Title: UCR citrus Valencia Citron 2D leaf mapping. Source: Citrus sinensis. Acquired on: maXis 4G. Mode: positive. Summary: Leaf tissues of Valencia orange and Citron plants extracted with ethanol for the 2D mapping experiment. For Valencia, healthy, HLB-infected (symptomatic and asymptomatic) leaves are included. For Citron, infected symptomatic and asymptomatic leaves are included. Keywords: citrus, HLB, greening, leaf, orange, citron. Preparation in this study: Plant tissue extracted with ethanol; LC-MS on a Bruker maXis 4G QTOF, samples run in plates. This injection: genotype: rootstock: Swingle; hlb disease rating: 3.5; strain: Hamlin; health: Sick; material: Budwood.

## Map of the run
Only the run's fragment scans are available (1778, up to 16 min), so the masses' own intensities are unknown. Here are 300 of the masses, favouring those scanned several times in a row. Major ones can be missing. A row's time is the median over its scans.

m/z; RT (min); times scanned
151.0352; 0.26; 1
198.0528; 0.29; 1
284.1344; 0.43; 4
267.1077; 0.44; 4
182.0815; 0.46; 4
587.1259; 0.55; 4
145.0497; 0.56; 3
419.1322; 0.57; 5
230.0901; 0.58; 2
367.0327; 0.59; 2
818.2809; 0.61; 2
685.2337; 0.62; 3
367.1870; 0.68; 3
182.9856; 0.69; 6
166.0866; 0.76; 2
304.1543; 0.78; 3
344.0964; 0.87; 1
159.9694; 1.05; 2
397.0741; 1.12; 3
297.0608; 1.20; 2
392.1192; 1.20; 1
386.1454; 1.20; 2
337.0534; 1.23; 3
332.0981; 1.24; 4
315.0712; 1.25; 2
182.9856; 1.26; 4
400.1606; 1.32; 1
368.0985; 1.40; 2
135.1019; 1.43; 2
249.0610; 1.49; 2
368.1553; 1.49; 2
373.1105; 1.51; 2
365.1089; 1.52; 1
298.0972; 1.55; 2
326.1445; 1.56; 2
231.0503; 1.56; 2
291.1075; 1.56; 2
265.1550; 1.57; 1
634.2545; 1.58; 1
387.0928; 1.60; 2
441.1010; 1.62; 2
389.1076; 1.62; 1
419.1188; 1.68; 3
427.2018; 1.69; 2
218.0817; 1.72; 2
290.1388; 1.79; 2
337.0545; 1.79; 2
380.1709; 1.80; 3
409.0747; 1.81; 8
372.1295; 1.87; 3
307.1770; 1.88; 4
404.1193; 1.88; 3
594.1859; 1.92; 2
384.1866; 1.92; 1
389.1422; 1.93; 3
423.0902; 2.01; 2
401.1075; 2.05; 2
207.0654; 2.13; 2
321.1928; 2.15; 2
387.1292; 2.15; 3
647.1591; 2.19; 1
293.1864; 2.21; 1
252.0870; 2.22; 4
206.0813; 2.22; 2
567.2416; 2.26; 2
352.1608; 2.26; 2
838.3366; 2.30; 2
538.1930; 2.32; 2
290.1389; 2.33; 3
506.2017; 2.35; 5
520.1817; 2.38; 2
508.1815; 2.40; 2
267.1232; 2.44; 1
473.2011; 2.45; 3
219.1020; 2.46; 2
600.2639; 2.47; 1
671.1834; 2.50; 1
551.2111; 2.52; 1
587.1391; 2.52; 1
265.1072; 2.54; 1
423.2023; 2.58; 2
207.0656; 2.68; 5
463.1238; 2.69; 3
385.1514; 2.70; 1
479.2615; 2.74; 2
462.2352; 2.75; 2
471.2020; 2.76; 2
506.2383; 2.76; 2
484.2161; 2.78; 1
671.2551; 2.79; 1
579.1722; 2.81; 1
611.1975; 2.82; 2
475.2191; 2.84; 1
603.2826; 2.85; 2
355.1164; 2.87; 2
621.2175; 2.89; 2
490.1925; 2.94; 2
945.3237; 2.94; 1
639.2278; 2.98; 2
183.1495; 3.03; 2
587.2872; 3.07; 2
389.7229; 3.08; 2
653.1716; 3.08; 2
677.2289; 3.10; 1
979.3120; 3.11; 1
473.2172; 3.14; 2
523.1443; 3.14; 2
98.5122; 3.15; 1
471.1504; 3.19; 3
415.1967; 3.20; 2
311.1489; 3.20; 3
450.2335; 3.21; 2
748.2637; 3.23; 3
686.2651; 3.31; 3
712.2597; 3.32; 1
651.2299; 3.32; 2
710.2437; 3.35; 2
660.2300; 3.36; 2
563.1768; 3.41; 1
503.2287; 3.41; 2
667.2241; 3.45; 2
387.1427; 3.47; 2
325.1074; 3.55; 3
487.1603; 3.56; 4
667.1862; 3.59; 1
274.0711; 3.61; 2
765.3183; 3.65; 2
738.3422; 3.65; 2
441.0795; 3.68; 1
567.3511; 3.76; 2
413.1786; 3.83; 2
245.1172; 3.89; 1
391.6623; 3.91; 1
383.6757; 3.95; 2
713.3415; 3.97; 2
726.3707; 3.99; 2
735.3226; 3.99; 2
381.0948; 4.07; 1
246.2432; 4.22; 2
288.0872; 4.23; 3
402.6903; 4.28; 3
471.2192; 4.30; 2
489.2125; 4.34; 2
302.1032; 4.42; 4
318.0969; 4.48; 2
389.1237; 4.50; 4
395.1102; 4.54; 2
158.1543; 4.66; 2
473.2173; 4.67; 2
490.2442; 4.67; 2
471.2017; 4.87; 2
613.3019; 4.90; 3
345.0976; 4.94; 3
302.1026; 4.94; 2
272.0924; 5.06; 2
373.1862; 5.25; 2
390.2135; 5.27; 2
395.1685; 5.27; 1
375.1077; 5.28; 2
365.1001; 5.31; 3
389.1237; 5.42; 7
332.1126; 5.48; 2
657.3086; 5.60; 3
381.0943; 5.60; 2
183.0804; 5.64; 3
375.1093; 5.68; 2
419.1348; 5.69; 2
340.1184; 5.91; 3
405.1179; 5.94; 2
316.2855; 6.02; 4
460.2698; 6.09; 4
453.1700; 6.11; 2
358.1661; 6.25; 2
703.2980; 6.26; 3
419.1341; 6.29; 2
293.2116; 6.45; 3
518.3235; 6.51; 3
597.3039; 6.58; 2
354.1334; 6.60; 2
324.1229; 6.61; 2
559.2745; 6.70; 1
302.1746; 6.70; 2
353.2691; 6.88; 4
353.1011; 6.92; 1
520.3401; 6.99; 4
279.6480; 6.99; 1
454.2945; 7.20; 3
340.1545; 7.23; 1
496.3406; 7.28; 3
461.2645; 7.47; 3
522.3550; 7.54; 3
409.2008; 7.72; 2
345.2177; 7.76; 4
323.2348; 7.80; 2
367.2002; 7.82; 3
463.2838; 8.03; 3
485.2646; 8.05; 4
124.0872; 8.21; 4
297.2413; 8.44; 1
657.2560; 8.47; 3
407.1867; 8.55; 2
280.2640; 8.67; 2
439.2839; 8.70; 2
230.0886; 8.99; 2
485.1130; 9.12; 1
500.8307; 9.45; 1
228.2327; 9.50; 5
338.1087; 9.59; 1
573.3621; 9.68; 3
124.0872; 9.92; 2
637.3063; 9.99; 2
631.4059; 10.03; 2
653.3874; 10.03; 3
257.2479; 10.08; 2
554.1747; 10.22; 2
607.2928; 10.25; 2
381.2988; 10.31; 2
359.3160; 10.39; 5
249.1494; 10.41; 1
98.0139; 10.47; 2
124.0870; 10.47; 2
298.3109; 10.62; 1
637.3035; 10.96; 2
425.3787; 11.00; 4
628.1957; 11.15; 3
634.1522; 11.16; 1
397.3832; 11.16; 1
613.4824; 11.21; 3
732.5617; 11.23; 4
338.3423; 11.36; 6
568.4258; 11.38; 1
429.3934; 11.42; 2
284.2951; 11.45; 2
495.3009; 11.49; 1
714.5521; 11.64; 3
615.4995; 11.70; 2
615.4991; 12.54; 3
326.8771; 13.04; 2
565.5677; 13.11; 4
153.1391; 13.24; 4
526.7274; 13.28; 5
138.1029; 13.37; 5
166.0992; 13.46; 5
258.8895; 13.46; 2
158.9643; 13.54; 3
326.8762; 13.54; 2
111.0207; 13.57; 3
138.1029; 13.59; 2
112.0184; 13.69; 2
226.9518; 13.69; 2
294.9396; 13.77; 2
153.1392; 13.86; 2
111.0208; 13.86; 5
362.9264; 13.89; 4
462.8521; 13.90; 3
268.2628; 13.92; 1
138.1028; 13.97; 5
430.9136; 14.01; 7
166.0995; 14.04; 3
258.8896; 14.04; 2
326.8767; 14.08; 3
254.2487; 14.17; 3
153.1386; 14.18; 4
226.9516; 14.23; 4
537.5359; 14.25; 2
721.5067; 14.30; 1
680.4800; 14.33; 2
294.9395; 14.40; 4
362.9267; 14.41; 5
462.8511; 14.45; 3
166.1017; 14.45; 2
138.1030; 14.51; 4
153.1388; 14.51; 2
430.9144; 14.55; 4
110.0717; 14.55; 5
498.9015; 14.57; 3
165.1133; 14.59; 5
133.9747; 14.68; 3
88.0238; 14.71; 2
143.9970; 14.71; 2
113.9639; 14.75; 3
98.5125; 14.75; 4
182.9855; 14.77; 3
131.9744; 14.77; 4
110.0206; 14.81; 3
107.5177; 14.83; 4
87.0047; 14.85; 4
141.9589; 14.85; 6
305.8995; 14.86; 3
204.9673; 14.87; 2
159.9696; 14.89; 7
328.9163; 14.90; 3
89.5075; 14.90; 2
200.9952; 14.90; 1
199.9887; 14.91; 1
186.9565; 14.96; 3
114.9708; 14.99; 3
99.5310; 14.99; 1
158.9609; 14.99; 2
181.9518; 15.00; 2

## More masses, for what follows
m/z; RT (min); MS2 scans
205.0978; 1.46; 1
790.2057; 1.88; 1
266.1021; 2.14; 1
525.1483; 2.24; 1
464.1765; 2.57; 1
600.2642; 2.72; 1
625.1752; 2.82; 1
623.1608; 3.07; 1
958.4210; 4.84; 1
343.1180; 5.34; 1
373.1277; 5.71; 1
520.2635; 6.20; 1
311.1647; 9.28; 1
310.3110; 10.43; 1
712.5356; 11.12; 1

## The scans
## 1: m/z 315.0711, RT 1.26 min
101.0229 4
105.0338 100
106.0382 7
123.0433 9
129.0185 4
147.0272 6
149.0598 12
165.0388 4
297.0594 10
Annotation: [M+H]+ of C13H14O9; best candidate, uncertain: 2-benzoyloxy-3,4,5-trihydroxyhexanedioic acid, O=C(OC(C(=O)O)C(O)C(O)C(O)C(=O)O)c1ccccc1.
Possible structures for C13H14O9 [M+H]+ (probability):
2-benzoyloxy-3,4,5-trihydroxyhexanedioic acid, O=C(OC(C(=O)O)C(O)C(O)C(O)C(=O)O)c1ccccc1, p=0.65
not listed, p=0.35
Peaks:
m/z 297.0594 C13H13O8+
m/z 149.0598 C9H9O2+
m/z 147.0272 C5H7O5+
m/z 123.0433 C7H7O2+
m/z 105.0338 C7H5O+
m/z 101.0229 C4H5O3+

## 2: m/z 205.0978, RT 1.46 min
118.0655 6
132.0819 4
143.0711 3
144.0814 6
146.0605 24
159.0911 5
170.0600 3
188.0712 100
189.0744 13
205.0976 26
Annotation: C11H12N2O2, seen as [M+H]+. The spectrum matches Tryptophan, NC(Cc1c[nH]c2ccccc12)C(=O)O (MSI level 2). Ambiguous: O=C(O)CNCc1c[nH]c2ccccc12 fits too. Compound class: Organoheterocyclic compounds / Indoles and derivatives.
Peaks:
m/z 205.0976 C11H13N2O2+ precursor
m/z 188.0712 C11H10NO2+
m/z 170.0600 C11H8NO+
m/z 159.0911 C10H11N2+
m/z 146.0605 C9H8NO+
m/z 144.0814 C10H10N+
m/z 132.0819 C9H10N+
m/z 118.0655 C8H8N+

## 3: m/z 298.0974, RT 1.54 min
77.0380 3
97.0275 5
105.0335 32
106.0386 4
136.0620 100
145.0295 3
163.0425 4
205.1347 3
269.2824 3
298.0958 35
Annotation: Likely 5'-methylthioadenosine, CSCC1OC(n2cnc3c(N)ncnc32)C(O)C1O (C11H15N5O3S, [M+H]+).
Possible structures for C11H15N5O3S [M+H]+ (probability):
5'-methylthioadenosine, CSCC1OC(n2cnc3c(N)ncnc32)C(O)C1O, p=0.76
not listed, p=0.24
Peaks:
m/z 298.0958 C11H16N5O3S+ precursor
m/z 163.0425 C6H11O3S+ from *C1OC(CSC)C(O)C1O
m/z 136.0620 C5H6N5+ protonated adenine
m/z 105.0335 C7H5O+
m/z 97.0275 C5H5O2+

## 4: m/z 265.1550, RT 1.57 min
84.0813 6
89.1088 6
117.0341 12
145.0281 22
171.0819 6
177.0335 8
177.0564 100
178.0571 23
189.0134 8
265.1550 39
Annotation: [M+H]+ of C14H20N2O3; best candidate, uncertain: Feruloylputrescine, COc1cc(C=CC(=O)NCCCCN)ccc1O. Much of the strong signal is not assigned to this ion.

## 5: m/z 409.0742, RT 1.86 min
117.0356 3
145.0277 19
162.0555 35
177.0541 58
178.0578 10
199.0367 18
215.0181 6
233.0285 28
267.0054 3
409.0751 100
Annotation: Likely O-Feruloylgalactaric acid, COc1cc(C=CC(=O)OC(C(=O)O)C(O)C(O)C(O)C(=O)O)ccc1O (C16H18O11, [M+Na]+). Class: Organooxygen compounds.
Possible structures for C16H18O11 [M+Na]+ (probability):
O-Feruloylgalactaric acid, COc1cc(C=CC(=O)OC(C(=O)O)C(O)C(O)C(O)C(=O)O)ccc1O, p=0.83
not listed, p=0.17
Peaks:
m/z 409.0751 C16H18NaO11+ precursor
m/z 215.0181 C8H7O7+
m/z 199.0367 C10H8NaO3+
m/z 177.0541 C10H9O3+ feruloyl acylium
m/z 145.0277 C9H5O2+

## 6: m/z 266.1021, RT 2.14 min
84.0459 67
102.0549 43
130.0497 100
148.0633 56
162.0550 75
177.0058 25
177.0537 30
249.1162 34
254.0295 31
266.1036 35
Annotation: [M+H]+ of C13H15NO5; a weak lead is N-Phenylacetylglutamic acid, O=C(O)CCC(NC(=O)Cc1ccccc1)C(=O)O or something close to it. Much of the strong signal is not assigned to this ion.

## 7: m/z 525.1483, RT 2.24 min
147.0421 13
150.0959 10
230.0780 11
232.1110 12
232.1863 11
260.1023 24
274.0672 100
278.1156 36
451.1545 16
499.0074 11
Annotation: [2M+Na]+ of C12H13NO5; best candidate, uncertain: n-carboxyacetyl-d-phenylalanine, O=C(O)CC(=O)NC(Cc1ccccc1)C(=O)O. Class: Carboxylic acids and derivatives. Another ion of the same compound would help confirm this.
Peaks:
m/z 230.0780 C11H13NNaO3+
m/z 147.0421 C7H8NaO2+

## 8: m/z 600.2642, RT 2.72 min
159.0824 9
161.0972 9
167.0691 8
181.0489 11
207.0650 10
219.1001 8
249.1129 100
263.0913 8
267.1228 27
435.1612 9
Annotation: Level 3: C28H38O13 | [M+NH4]+ | Lyoniresinol 9'-glucoside or isomer | COc1cc(C2c3c(cc(OC)c(O)c3OC)CC(CO)C2COC2OC(CO)C(O)C(O)C2O)cc(OC)c1O Alternative with the same formula: COc1cc(C2c3c(cc(OC)c(O)c3OC)CC(COC3OC(CO)C(O)C(O)C3O)C2CO)cc(OC)c1O. Class: Lignans, neolignans and related compounds / Lignan glycosides.
Peaks:
m/z 267.1228 C14H19O5+
m/z 249.1129 C14H17O4+
m/z 219.1001 C13H15O3+
m/z 167.0691 C9H11O3+
m/z 161.0972 C11H13O+

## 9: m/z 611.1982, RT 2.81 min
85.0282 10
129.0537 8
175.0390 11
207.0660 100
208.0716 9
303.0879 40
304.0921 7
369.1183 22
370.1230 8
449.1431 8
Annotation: [M+H]+ of C28H34O15; a weak lead is Hesperidin, COc1ccc(C2CC(=O)c3c(O)cc(OC4OC(COC5OC(C)C(O)C(O)C5O)C(O)C(O)C4O)cc3O2)cc1O or something close to it. Class: Flavonoids.
Peaks:
m/z 449.1431 C22H25O10+
m/z 369.1183 C17H21O9+
m/z 303.0879 C16H15O6+
m/z 207.0660 C11H11O4+
m/z 175.0390 C10H7O3+
m/z 129.0537 C6H9O3+
m/z 85.0282 C4H5O2+

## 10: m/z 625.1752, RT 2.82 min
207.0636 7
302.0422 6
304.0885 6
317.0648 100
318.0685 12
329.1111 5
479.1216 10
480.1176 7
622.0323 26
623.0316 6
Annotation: [M+H]+ of C28H32O16. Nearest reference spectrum isorhamnetin-3-O-rutinoside, COc1cc(-c2oc3cc(O)cc(O)c3c(=O)c2OC2OC(COC3OC(C)C(O)C(O)C3O)C(O)C(O)C2O)ccc1O; the fit is partial, so an isomer is as likely. Alternative with the same formula: Isorhamnetin 3-O-neohesperidoside (COc1cc(-c2oc3cc(O)cc(O)c3c(=O)c2OC2OC(CO)C(O)C(O)C2OC2OC(C)C(O)C(O)C2O)ccc1O).
Peaks:
m/z 479.1216 C22H23O12+
m/z 317.0648 C16H13O7+

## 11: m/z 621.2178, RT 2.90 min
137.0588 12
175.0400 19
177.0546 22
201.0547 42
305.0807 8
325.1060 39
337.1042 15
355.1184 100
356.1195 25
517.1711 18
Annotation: [M+H]+ of C30H36O14; a weak lead is COc1cc(C2Oc3c(OC)cc(C=CC(=O)OCC4OC(OC(C)(C)C(=O)O)C(O)C(O)C4O)cc3C2CO)ccc1O or something close to it. Class: 2-arylbenzofuran flavonoids.
Peaks:
m/z 517.1711 C26H29O11+
m/z 355.1184 C20H19O6+
m/z 337.1042 C20H17O5+
m/z 325.1060 C19H17O5+
m/z 305.0807 C19H13O4+
m/z 201.0547 C12H9O3+
m/z 177.0546 C10H9O3+
m/z 175.0400 C10H7O3+
m/z 137.0588 C8H9O2+

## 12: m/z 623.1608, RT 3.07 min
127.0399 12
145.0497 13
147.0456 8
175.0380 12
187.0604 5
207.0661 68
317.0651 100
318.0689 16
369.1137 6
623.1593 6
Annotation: [M+H]+ of C28H30O16; a weak lead is COc1cc(-c2oc3cc(O)cc(O)c3c(=O)c2OC2OC(COC(=O)CC(C)(O)CC(=O)O)C(O)C(O)C2O)ccc1O or something close to it.
Peaks:
m/z 623.1593 C28H31O16+ precursor
m/z 317.0651 C16H13O7+
m/z 207.0661 C11H11O4+
m/z 187.0604 C8H11O5+
m/z 175.0380 C10H7O3+
m/z 145.0497 C6H9O4+
m/z 127.0399 C6H7O3+

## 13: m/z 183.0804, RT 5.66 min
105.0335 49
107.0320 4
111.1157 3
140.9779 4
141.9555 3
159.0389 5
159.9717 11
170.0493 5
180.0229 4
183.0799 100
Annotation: Likely Benzophenone, O=C(c1ccccc1)c1ccccc1 (C13H10O, [M+H]+). Class: Benzene and substituted derivatives.
Possible structures for C13H10O [M+H]+ (probability):
Benzophenone, O=C(c1ccccc1)c1ccccc1, p=0.89
not listed, p=0.11
Peaks:
m/z 183.0799 C13H11O+ precursor
m/z 105.0335 C7H5O+ benzoyl

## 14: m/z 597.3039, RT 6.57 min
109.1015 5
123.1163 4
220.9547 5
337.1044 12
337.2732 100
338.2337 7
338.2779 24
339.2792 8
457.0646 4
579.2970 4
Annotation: Tentatively the lipid LPI 18:2 (C27H49O12P, [M+H]+).
Peaks:
m/z 579.2970 C27H48O11P+
m/z 337.2732 C21H37O3+
m/z 337.1044 C13H22O8P+
m/z 123.1163 C9H15+
m/z 109.1015 C8H13+

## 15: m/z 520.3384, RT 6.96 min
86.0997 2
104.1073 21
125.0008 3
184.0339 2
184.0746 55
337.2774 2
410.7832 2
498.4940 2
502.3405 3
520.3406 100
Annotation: Lipid: LPC 18:2 (C26H50NO7P, [M+H]+).
Peaks:
m/z 520.3406 C26H51NO7P+ precursor
m/z 125.0008 C2H6O4P+
m/z 104.1073 C5H14NO+

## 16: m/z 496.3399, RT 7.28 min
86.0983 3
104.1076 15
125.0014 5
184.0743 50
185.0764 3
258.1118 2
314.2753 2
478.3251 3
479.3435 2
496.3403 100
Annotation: LPC 16:0, C24H50NO7P, [M+H]+; lysophosphatidylcholine by its class-specific fragments.
Peaks:
m/z 496.3403 C24H51NO7P+ precursor
m/z 478.3251 C24H49NO6P+
m/z 104.1076 C5H14NO+

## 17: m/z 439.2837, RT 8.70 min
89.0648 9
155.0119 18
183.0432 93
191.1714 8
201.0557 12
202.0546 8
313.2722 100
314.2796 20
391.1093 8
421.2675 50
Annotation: [M+H]+ of C21H43O7P; a weak lead is CCCCCCCCCCCCCCCC(=O)OCC(O)COP(=O)(O)OCC or something close to it. Class: Glycerophospholipids.
Peaks:
m/z 421.2675 C21H42O6P+
m/z 313.2722 C19H37O3+

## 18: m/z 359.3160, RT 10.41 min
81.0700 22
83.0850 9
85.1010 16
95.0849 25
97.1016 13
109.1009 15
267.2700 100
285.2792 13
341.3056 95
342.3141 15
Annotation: Tentative: MG 18:0 (C21H42O4, [M+H]+).
Peaks:
m/z 341.3056 C21H41O3+
m/z 285.2792 C18H37O2+
m/z 267.2700 C18H35O+
m/z 109.1009 C8H13+
m/z 97.1016 C7H13+
m/z 95.0849 C7H11+
m/z 85.1010 C6H13+
m/z 83.0850 C6H11+
m/z 81.0700 C6H9+

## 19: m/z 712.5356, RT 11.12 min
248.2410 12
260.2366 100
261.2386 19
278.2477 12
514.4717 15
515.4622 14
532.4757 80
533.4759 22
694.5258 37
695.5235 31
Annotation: Tentatively the lipid HexCer 34:3;O3 (C40H73NO9, [M+H]+).
Peaks:
m/z 694.5258 C40H72NO8+
m/z 532.4757 C34H62NO3+
m/z 278.2477 C18H32NO+
m/z 260.2366 C18H30N+

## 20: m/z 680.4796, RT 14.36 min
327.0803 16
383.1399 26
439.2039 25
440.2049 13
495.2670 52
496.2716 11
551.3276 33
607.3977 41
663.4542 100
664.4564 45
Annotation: Likely Tris(2,4-di-tert-butylphenyl)phosphate, CC(C)(C)c1ccc(OP(=O)(Oc2ccc(C(C)(C)C)cc2C(C)(C)C)Oc2ccc(C(C)(C)C)cc2C(C)(C)C)c(C(C)(C)C)c1 (C42H63O4P, [M+NH4]+). Class: Organic phosphoric acids and derivatives.
Possible structures for C42H63O4P [M+NH4]+ (probability):
Tris(2,4-di-tert-butylphenyl)phosphate, CC(C)(C)c1ccc(OP(=O)(Oc2ccc(C(C)(C)C)cc2C(C)(C)C)Oc2ccc(C(C)(C)C)cc2C(C)(C)C)c(C(C)(C)C)c1, p=0.81
not listed, p=0.19
Peaks:
m/z 663.4542 C42H64O4P+
m/z 551.3276 C34H48O4P+
m/z 495.2670 C30H40O4P+
m/z 439.2039 C26H32O4P+
m/z 383.1399 C22H24O4P+

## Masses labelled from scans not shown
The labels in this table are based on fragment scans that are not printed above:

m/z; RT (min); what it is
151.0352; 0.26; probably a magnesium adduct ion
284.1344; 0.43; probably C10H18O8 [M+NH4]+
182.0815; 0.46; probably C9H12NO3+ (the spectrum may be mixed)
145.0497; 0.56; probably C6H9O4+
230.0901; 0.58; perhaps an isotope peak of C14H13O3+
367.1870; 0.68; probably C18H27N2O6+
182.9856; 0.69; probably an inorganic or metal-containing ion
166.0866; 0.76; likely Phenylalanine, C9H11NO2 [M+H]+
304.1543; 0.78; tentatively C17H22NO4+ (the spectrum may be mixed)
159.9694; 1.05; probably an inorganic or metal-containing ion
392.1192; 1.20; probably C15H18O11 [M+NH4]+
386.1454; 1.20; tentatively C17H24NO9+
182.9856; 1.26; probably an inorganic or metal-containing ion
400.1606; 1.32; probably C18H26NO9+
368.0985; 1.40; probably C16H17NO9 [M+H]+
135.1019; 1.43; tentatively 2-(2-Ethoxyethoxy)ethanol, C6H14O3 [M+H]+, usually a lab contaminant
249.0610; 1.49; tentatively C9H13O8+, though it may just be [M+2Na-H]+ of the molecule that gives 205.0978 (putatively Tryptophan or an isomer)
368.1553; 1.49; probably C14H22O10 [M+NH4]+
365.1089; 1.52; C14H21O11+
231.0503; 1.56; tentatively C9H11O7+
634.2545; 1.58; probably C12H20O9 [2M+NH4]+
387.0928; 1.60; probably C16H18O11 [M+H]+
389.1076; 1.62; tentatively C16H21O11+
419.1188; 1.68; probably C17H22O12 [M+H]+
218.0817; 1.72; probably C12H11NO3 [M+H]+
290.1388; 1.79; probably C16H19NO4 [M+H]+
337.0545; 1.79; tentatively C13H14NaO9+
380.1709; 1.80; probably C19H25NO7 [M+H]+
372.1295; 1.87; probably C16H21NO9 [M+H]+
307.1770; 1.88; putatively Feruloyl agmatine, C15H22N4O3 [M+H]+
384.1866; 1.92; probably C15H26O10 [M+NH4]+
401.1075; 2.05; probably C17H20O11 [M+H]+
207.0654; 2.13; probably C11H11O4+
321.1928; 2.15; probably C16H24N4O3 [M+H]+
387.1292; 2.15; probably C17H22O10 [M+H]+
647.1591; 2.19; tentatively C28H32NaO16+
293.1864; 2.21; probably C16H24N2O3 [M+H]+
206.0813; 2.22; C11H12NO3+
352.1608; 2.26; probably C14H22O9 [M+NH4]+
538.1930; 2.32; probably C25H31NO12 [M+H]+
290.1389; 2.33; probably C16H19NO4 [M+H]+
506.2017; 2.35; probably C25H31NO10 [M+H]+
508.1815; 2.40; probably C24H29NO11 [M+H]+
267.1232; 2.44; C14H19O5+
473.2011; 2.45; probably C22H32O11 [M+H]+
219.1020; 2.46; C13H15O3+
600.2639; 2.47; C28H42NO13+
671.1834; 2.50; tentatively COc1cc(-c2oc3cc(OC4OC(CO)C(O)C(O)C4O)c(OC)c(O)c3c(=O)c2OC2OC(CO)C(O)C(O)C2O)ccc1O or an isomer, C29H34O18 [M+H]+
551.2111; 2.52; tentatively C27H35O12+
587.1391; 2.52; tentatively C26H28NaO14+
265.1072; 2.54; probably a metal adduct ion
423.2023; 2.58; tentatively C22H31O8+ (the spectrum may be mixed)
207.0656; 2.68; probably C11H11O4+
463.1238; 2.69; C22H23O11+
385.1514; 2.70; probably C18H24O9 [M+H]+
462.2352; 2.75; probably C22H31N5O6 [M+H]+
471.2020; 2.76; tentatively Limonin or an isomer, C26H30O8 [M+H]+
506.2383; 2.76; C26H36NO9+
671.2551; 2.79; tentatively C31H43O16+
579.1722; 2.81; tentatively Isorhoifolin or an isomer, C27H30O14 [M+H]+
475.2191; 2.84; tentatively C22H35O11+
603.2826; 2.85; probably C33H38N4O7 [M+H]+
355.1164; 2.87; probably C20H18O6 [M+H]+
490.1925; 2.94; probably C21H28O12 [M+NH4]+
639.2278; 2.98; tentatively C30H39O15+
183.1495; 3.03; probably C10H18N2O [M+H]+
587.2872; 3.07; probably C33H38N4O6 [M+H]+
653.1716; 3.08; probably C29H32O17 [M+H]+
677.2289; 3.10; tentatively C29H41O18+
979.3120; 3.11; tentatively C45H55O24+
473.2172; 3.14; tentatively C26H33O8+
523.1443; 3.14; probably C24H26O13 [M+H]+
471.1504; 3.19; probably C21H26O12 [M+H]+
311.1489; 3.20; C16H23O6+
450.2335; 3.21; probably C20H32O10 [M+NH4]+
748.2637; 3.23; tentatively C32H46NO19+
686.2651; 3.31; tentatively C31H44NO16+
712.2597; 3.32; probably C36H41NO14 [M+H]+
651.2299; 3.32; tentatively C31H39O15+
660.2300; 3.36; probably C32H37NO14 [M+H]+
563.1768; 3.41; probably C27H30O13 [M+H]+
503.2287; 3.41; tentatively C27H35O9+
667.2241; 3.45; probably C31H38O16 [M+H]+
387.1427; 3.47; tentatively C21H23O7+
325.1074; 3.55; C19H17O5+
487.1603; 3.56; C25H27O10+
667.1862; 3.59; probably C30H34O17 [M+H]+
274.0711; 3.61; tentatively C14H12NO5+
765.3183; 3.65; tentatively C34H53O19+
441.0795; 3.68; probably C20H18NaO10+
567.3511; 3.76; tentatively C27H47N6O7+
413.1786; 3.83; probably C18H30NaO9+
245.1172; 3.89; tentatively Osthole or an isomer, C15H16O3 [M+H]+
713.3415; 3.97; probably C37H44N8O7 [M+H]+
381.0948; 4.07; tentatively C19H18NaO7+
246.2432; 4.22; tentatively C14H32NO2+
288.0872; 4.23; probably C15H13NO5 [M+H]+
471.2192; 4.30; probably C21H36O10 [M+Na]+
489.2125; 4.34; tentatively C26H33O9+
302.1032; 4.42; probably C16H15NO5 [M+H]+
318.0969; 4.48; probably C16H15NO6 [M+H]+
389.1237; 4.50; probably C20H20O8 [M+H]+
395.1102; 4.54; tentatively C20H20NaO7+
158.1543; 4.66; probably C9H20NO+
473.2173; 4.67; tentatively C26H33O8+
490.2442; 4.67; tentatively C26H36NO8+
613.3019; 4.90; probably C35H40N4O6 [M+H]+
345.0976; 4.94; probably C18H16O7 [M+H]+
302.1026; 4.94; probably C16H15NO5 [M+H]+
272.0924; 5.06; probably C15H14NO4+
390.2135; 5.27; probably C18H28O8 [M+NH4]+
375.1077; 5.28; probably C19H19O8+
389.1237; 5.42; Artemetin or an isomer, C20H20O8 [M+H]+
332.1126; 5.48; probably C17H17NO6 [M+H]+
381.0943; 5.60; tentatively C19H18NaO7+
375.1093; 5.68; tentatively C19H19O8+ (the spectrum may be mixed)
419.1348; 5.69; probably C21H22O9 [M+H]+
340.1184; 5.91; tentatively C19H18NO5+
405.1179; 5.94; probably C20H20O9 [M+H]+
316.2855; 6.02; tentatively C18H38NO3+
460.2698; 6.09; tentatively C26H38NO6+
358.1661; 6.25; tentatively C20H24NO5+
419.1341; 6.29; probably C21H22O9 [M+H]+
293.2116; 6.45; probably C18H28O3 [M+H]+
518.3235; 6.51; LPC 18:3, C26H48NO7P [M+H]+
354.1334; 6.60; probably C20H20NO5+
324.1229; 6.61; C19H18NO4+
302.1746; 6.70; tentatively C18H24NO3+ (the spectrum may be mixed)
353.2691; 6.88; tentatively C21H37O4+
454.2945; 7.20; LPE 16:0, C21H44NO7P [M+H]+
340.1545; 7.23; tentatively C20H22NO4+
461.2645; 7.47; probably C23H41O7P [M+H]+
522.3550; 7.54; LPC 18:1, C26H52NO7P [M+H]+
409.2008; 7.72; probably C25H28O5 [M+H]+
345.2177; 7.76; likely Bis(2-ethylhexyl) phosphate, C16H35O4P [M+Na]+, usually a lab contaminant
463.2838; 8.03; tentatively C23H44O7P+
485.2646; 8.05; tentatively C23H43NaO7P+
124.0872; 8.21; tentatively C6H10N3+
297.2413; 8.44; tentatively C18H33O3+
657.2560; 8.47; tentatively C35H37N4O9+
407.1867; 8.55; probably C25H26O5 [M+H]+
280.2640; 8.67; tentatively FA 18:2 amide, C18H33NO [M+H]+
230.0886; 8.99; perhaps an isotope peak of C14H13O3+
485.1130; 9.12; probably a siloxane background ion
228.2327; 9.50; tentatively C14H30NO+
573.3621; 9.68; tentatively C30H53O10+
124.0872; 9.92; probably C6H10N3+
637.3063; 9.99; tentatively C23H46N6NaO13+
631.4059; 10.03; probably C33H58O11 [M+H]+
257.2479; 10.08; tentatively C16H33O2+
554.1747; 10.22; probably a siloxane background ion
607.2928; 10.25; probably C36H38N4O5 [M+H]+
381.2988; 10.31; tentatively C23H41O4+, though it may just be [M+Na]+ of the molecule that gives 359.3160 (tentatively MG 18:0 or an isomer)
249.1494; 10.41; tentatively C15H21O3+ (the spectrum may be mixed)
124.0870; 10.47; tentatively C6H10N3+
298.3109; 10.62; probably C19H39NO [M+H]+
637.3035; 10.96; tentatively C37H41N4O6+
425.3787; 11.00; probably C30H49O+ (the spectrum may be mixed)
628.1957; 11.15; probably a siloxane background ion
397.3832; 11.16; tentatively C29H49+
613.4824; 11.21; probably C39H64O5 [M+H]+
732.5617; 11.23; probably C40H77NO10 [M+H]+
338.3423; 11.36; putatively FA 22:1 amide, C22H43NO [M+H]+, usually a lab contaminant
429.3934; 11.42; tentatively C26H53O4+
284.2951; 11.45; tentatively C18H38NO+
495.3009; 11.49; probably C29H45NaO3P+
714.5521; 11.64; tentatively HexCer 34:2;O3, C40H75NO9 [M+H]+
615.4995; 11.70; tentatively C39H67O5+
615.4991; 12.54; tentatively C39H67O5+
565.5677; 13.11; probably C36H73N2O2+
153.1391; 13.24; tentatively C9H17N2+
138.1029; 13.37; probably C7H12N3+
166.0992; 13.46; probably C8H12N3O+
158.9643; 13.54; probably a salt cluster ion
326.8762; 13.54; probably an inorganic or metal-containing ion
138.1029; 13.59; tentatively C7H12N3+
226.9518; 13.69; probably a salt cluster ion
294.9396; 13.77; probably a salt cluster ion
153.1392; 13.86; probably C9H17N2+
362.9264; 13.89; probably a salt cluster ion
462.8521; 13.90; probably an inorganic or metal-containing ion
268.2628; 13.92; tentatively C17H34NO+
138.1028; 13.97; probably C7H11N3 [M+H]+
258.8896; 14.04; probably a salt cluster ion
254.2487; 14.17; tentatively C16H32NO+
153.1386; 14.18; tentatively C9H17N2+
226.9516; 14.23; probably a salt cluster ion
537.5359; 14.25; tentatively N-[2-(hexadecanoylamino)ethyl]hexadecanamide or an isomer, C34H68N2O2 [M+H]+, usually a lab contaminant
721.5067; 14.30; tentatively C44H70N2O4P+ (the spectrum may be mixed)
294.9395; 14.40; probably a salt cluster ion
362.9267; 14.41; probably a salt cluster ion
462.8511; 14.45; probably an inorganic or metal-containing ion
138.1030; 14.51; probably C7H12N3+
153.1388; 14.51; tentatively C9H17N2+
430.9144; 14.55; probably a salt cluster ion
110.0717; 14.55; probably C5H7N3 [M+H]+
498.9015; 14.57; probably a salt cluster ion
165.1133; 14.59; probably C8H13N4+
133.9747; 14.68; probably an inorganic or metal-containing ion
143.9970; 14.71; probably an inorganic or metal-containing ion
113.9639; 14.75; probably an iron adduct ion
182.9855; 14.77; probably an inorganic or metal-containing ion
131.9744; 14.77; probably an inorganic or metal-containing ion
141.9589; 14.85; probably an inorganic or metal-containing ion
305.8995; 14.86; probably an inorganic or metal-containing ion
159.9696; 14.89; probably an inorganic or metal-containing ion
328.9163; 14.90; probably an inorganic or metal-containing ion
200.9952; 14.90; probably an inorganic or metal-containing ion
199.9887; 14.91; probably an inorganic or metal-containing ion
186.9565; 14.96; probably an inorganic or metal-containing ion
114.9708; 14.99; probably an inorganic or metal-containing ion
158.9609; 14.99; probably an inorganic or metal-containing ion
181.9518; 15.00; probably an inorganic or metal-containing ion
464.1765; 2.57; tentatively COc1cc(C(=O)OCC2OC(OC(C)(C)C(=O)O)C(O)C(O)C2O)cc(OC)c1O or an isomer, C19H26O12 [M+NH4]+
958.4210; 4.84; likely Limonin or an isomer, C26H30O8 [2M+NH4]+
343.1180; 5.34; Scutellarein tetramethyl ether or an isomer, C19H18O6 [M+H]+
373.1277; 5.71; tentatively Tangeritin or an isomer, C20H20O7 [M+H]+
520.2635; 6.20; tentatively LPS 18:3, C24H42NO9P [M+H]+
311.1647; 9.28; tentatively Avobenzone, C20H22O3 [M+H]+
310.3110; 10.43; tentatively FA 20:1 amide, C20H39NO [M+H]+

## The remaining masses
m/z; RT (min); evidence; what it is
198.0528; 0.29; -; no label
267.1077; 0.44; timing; probably [M+H]+ of the molecule that gives 284.1344 (C10H18O8)
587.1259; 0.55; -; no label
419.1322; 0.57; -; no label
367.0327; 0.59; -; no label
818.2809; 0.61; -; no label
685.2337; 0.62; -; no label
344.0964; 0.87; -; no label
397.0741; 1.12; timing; probably [M+Na]+ of the molecule that gives 392.1192 (C15H18O11)
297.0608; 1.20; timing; probably [M+H-H2O]+ of the molecule that gives 315.0712 (C13H14O9)
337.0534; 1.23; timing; probably [M+Na]+ of the molecule that gives 315.0712 (C13H14O9)
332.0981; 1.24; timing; probably [M+NH4]+ of the molecule that gives 315.0712 (C13H14O9)
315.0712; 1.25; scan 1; tentatively 2-benzoyloxy-3,4,5-trihydroxyhexanedioic acid, C13H14O9 [M+H]+
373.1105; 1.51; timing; probably [M+Na]+ of the molecule that gives 368.1553 (C14H22O10)
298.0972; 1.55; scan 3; likely 5'-methylthioadenosine, C11H15N5O3S [M+H]+
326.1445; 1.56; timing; probably [M+NH4]+ of the molecule that gives 634.2545 (C12H20O9)
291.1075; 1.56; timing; probably [M+H-H2O]+ of the molecule that gives 634.2545 (C12H20O9)
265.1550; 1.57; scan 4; tentatively Feruloylputrescine, C14H20N2O3 [M+H]+ (the spectrum may be mixed)
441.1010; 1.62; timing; probably [M+Na]+ of the molecule that gives 419.1188 (C17H22O12)
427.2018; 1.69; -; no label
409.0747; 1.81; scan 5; likely O-Feruloylgalactaric acid, C16H18O11 [M+Na]+
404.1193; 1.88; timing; probably [M+NH4]+ of the molecule that gives 409.0747 (likely O-Feruloylgalactaric acid)
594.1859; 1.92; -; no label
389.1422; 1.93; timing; probably [M+Na]+ of the molecule that gives 384.1866 (C15H26O10)
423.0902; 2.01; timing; probably [M+Na]+ of the molecule that gives 401.1075 (C17H20O11)
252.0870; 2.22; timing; probably [M+H]+ of the molecule that gives 525.1483 (tentatively n-carboxyacetyl-d-phenylalanine)
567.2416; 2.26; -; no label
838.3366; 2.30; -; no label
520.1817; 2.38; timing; probably [M+H-H2O]+ of the molecule that gives 538.1930 (C25H31NO12)
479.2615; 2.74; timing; probably [M+NH4]+ of the molecule that gives 462.2352 (C22H31N5O6)
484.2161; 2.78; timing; probably [M+Na]+ of the molecule that gives 462.2352 (C22H31N5O6)
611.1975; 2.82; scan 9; tentatively Hesperidin or an isomer, C28H34O15 [M+H]+
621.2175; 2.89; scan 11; tentatively COc1cc(C2Oc3c(OC)cc(C=CC(=O)OCC4OC(OC(C)(C)C(=O)O)C(O)C(O)C4O)cc3C2CO)ccc1O or an isomer, C30H36O14 [M+H]+
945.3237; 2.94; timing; probably [2M+H]+ of the molecule that gives 490.1925 (C21H28O12)
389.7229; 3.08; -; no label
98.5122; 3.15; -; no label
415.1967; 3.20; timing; probably [M+H-H2O]+ of the molecule that gives 450.2335 (C20H32O10)
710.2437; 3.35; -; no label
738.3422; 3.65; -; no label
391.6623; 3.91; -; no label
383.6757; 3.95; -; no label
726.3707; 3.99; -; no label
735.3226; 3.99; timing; probably [M+Na]+ of the molecule that gives 713.3415 (C37H44N8O7)
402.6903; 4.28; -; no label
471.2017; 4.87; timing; probably [M+H]+ of the molecule that gives 958.4210 (likely Limonin or an isomer)
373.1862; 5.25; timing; probably [M+H]+ of the molecule that gives 390.2135 (C18H28O8)
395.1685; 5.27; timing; probably [M+Na]+ of the molecule that gives 390.2135 (C18H28O8)
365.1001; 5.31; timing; probably [M+Na]+ of the molecule that gives 343.1180 (Scutellarein tetramethyl ether or an isomer)
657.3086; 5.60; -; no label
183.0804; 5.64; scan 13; likely Benzophenone, C13H10O [M+H]+, usually a lab contaminant
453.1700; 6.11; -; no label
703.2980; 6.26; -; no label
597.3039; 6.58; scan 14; tentatively LPI 18:2, C27H49O12P [M+H]+
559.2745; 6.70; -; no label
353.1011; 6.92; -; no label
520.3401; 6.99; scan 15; LPC 18:2, C26H50NO7P [M+H]+
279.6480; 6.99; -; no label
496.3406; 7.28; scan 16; LPC 16:0, C24H50NO7P [M+H]+
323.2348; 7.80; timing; probably [M+H]+ of the molecule that gives 345.2177 (likely Bis(2-ethylhexyl) phosphate), usually a lab contaminant
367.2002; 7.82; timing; probably [M+2Na-H]+ of the molecule that gives 345.2177 (likely Bis(2-ethylhexyl) phosphate), usually a lab contaminant
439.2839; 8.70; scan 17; tentatively CCCCCCCCCCCCCCCC(=O)OCC(O)COP(=O)(O)OCC or an isomer, C21H43O7P [M+H]+
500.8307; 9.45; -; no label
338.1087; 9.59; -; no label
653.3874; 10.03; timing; probably [M+Na]+ of the molecule that gives 631.4059 (C33H58O11)
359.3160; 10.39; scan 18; tentatively MG 18:0 or an isomer, C21H42O4 [M+H]+
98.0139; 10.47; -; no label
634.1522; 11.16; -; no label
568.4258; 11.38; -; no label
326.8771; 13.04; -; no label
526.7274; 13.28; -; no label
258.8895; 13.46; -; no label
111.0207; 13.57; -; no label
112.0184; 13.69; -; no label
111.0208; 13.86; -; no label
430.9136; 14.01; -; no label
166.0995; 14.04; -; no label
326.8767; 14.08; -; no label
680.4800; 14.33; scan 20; likely Tris(2,4-di-tert-butylphenyl)phosphate, C42H63O4P [M+NH4]+, usually a lab contaminant
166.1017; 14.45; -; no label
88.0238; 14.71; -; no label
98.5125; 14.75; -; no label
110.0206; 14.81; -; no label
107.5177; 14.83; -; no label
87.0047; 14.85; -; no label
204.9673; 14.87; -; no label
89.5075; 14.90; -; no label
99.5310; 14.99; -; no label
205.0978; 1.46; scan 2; putatively Tryptophan or an isomer, C11H12N2O2 [M+H]+
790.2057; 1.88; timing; probably [2M+NH4]+ of the molecule that gives 409.0747 (likely O-Feruloylgalactaric acid)
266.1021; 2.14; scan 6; tentatively N-Phenylacetylglutamic acid or an isomer, C13H15NO5 [M+H]+ (the spectrum may be mixed)
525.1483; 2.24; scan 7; tentatively n-carboxyacetyl-d-phenylalanine, C12H13NO5 [2M+Na]+
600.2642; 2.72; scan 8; tentatively Lyoniresinol 9'-glucoside or an isomer, C28H38O13 [M+NH4]+
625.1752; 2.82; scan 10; tentatively isorhamnetin-3-O-rutinoside or an isomer, C28H32O16 [M+H]+
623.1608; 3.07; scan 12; tentatively COc1cc(-c2oc3cc(O)cc(O)c3c(=O)c2OC2OC(COC(=O)CC(C)(O)CC(=O)O)C(O)C(O)C2O)ccc1O or an isomer, C28H30O16 [M+H]+
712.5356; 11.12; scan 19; tentatively HexCer 34:3;O3, C40H73NO9 [M+H]+

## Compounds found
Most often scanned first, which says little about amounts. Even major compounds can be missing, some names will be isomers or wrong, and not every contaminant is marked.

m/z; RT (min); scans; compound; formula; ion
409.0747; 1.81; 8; likely O-Feruloylgalactaric acid; C16H18O11; [M+Na]+
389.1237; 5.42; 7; Artemetin or an isomer; C20H20O8; [M+H]+
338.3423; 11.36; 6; putatively FA 22:1 amide, usually a lab contaminant; C22H43NO; [M+H]+
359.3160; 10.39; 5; tentatively MG 18:0 or an isomer; C21H42O4; [M+H]+
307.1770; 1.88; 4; putatively Feruloyl agmatine; C15H22N4O3; [M+H]+
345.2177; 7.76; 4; likely Bis(2-ethylhexyl) phosphate, usually a lab contaminant; C16H35O4P; [M+Na]+
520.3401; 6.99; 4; LPC 18:2; C26H50NO7P; [M+H]+
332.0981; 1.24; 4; tentatively 2-benzoyloxy-3,4,5-trihydroxyhexanedioic acid; C13H14O9; probably [M+NH4]+
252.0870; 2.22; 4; tentatively n-carboxyacetyl-d-phenylalanine; C12H13NO5; probably [M+H]+
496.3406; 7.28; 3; LPC 16:0; C24H50NO7P; [M+H]+
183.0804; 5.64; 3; likely Benzophenone, usually a lab contaminant; C13H10O; [M+H]+
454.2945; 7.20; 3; LPE 16:0; C21H44NO7P; [M+H]+
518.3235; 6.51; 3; LPC 18:3; C26H48NO7P; [M+H]+
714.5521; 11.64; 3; tentatively HexCer 34:2;O3; C40H75NO9; [M+H]+
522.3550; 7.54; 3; LPC 18:1; C26H52NO7P; [M+H]+
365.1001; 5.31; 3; Scutellarein tetramethyl ether or an isomer; C19H18O6; probably [M+Na]+
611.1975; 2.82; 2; tentatively Hesperidin or an isomer; C28H34O15; [M+H]+
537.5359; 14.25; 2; tentatively N-[2-(hexadecanoylamino)ethyl]hexadecanamide or an isomer, usually a lab contaminant; C34H68N2O2; [M+H]+
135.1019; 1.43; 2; tentatively 2-(2-Ethoxyethoxy)ethanol, usually a lab contaminant; C6H14O3; [M+H]+
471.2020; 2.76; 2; tentatively Limonin or an isomer; C26H30O8; [M+H]+
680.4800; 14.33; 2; likely Tris(2,4-di-tert-butylphenyl)phosphate, usually a lab contaminant; C42H63O4P; [M+NH4]+
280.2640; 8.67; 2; tentatively FA 18:2 amide; C18H33NO; [M+H]+
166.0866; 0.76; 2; likely Phenylalanine; C9H11NO2; [M+H]+
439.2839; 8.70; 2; tentatively CCCCCCCCCCCCCCCC(=O)OCC(O)COP(=O)(O)OCC or an isomer; C21H43O7P; [M+H]+
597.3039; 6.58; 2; tentatively LPI 18:2; C27H49O12P; [M+H]+
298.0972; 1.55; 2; likely 5'-methylthioadenosine; C11H15N5O3S; [M+H]+
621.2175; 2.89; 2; tentatively COc1cc(C2Oc3c(OC)cc(C=CC(=O)OCC4OC(OC(C)(C)C(=O)O)C(O)C(O)C4O)cc3C2CO)ccc1O or an isomer; C30H36O14; [M+H]+
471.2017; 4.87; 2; likely Limonin or an isomer; C26H30O8; probably [M+H]+
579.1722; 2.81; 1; tentatively Isorhoifolin or an isomer; C27H30O14; [M+H]+
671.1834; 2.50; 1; tentatively COc1cc(-c2oc3cc(OC4OC(CO)C(O)C(O)C4O)c(OC)c(O)c3c(=O)c2OC2OC(CO)C(O)C(O)C2O)ccc1O or an isomer; C29H34O18; [M+H]+
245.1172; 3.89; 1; tentatively Osthole or an isomer; C15H16O3; [M+H]+
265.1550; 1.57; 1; tentatively Feruloylputrescine (the spectrum may be mixed); C14H20N2O3; [M+H]+
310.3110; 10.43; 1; tentatively FA 20:1 amide; C20H39NO; [M+H]+
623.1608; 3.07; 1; tentatively COc1cc(-c2oc3cc(O)cc(O)c3c(=O)c2OC2OC(COC(=O)CC(C)(O)CC(=O)O)C(O)C(O)C2O)ccc1O or an isomer; C28H30O16; [M+H]+
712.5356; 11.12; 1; tentatively HexCer 34:3;O3; C40H73NO9; [M+H]+
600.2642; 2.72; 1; tentatively Lyoniresinol 9'-glucoside or an isomer; C28H38O13; [M+NH4]+
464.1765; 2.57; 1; tentatively COc1cc(C(=O)OCC2OC(OC(C)(C)C(=O)O)C(O)C(O)C2O)cc(OC)c1O or an isomer; C19H26O12; [M+NH4]+
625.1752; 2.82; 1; tentatively isorhamnetin-3-O-rutinoside or an isomer; C28H32O16; [M+H]+
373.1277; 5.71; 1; tentatively Tangeritin or an isomer; C20H20O7; [M+H]+
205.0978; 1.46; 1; putatively Tryptophan or an isomer; C11H12N2O2; [M+H]+
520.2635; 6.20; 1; tentatively LPS 18:3; C24H42NO9P; [M+H]+
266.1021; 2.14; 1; tentatively N-Phenylacetylglutamic acid or an isomer (the spectrum may be mixed); C13H15NO5; [M+H]+
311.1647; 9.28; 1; tentatively Avobenzone; C20H22O3; [M+H]+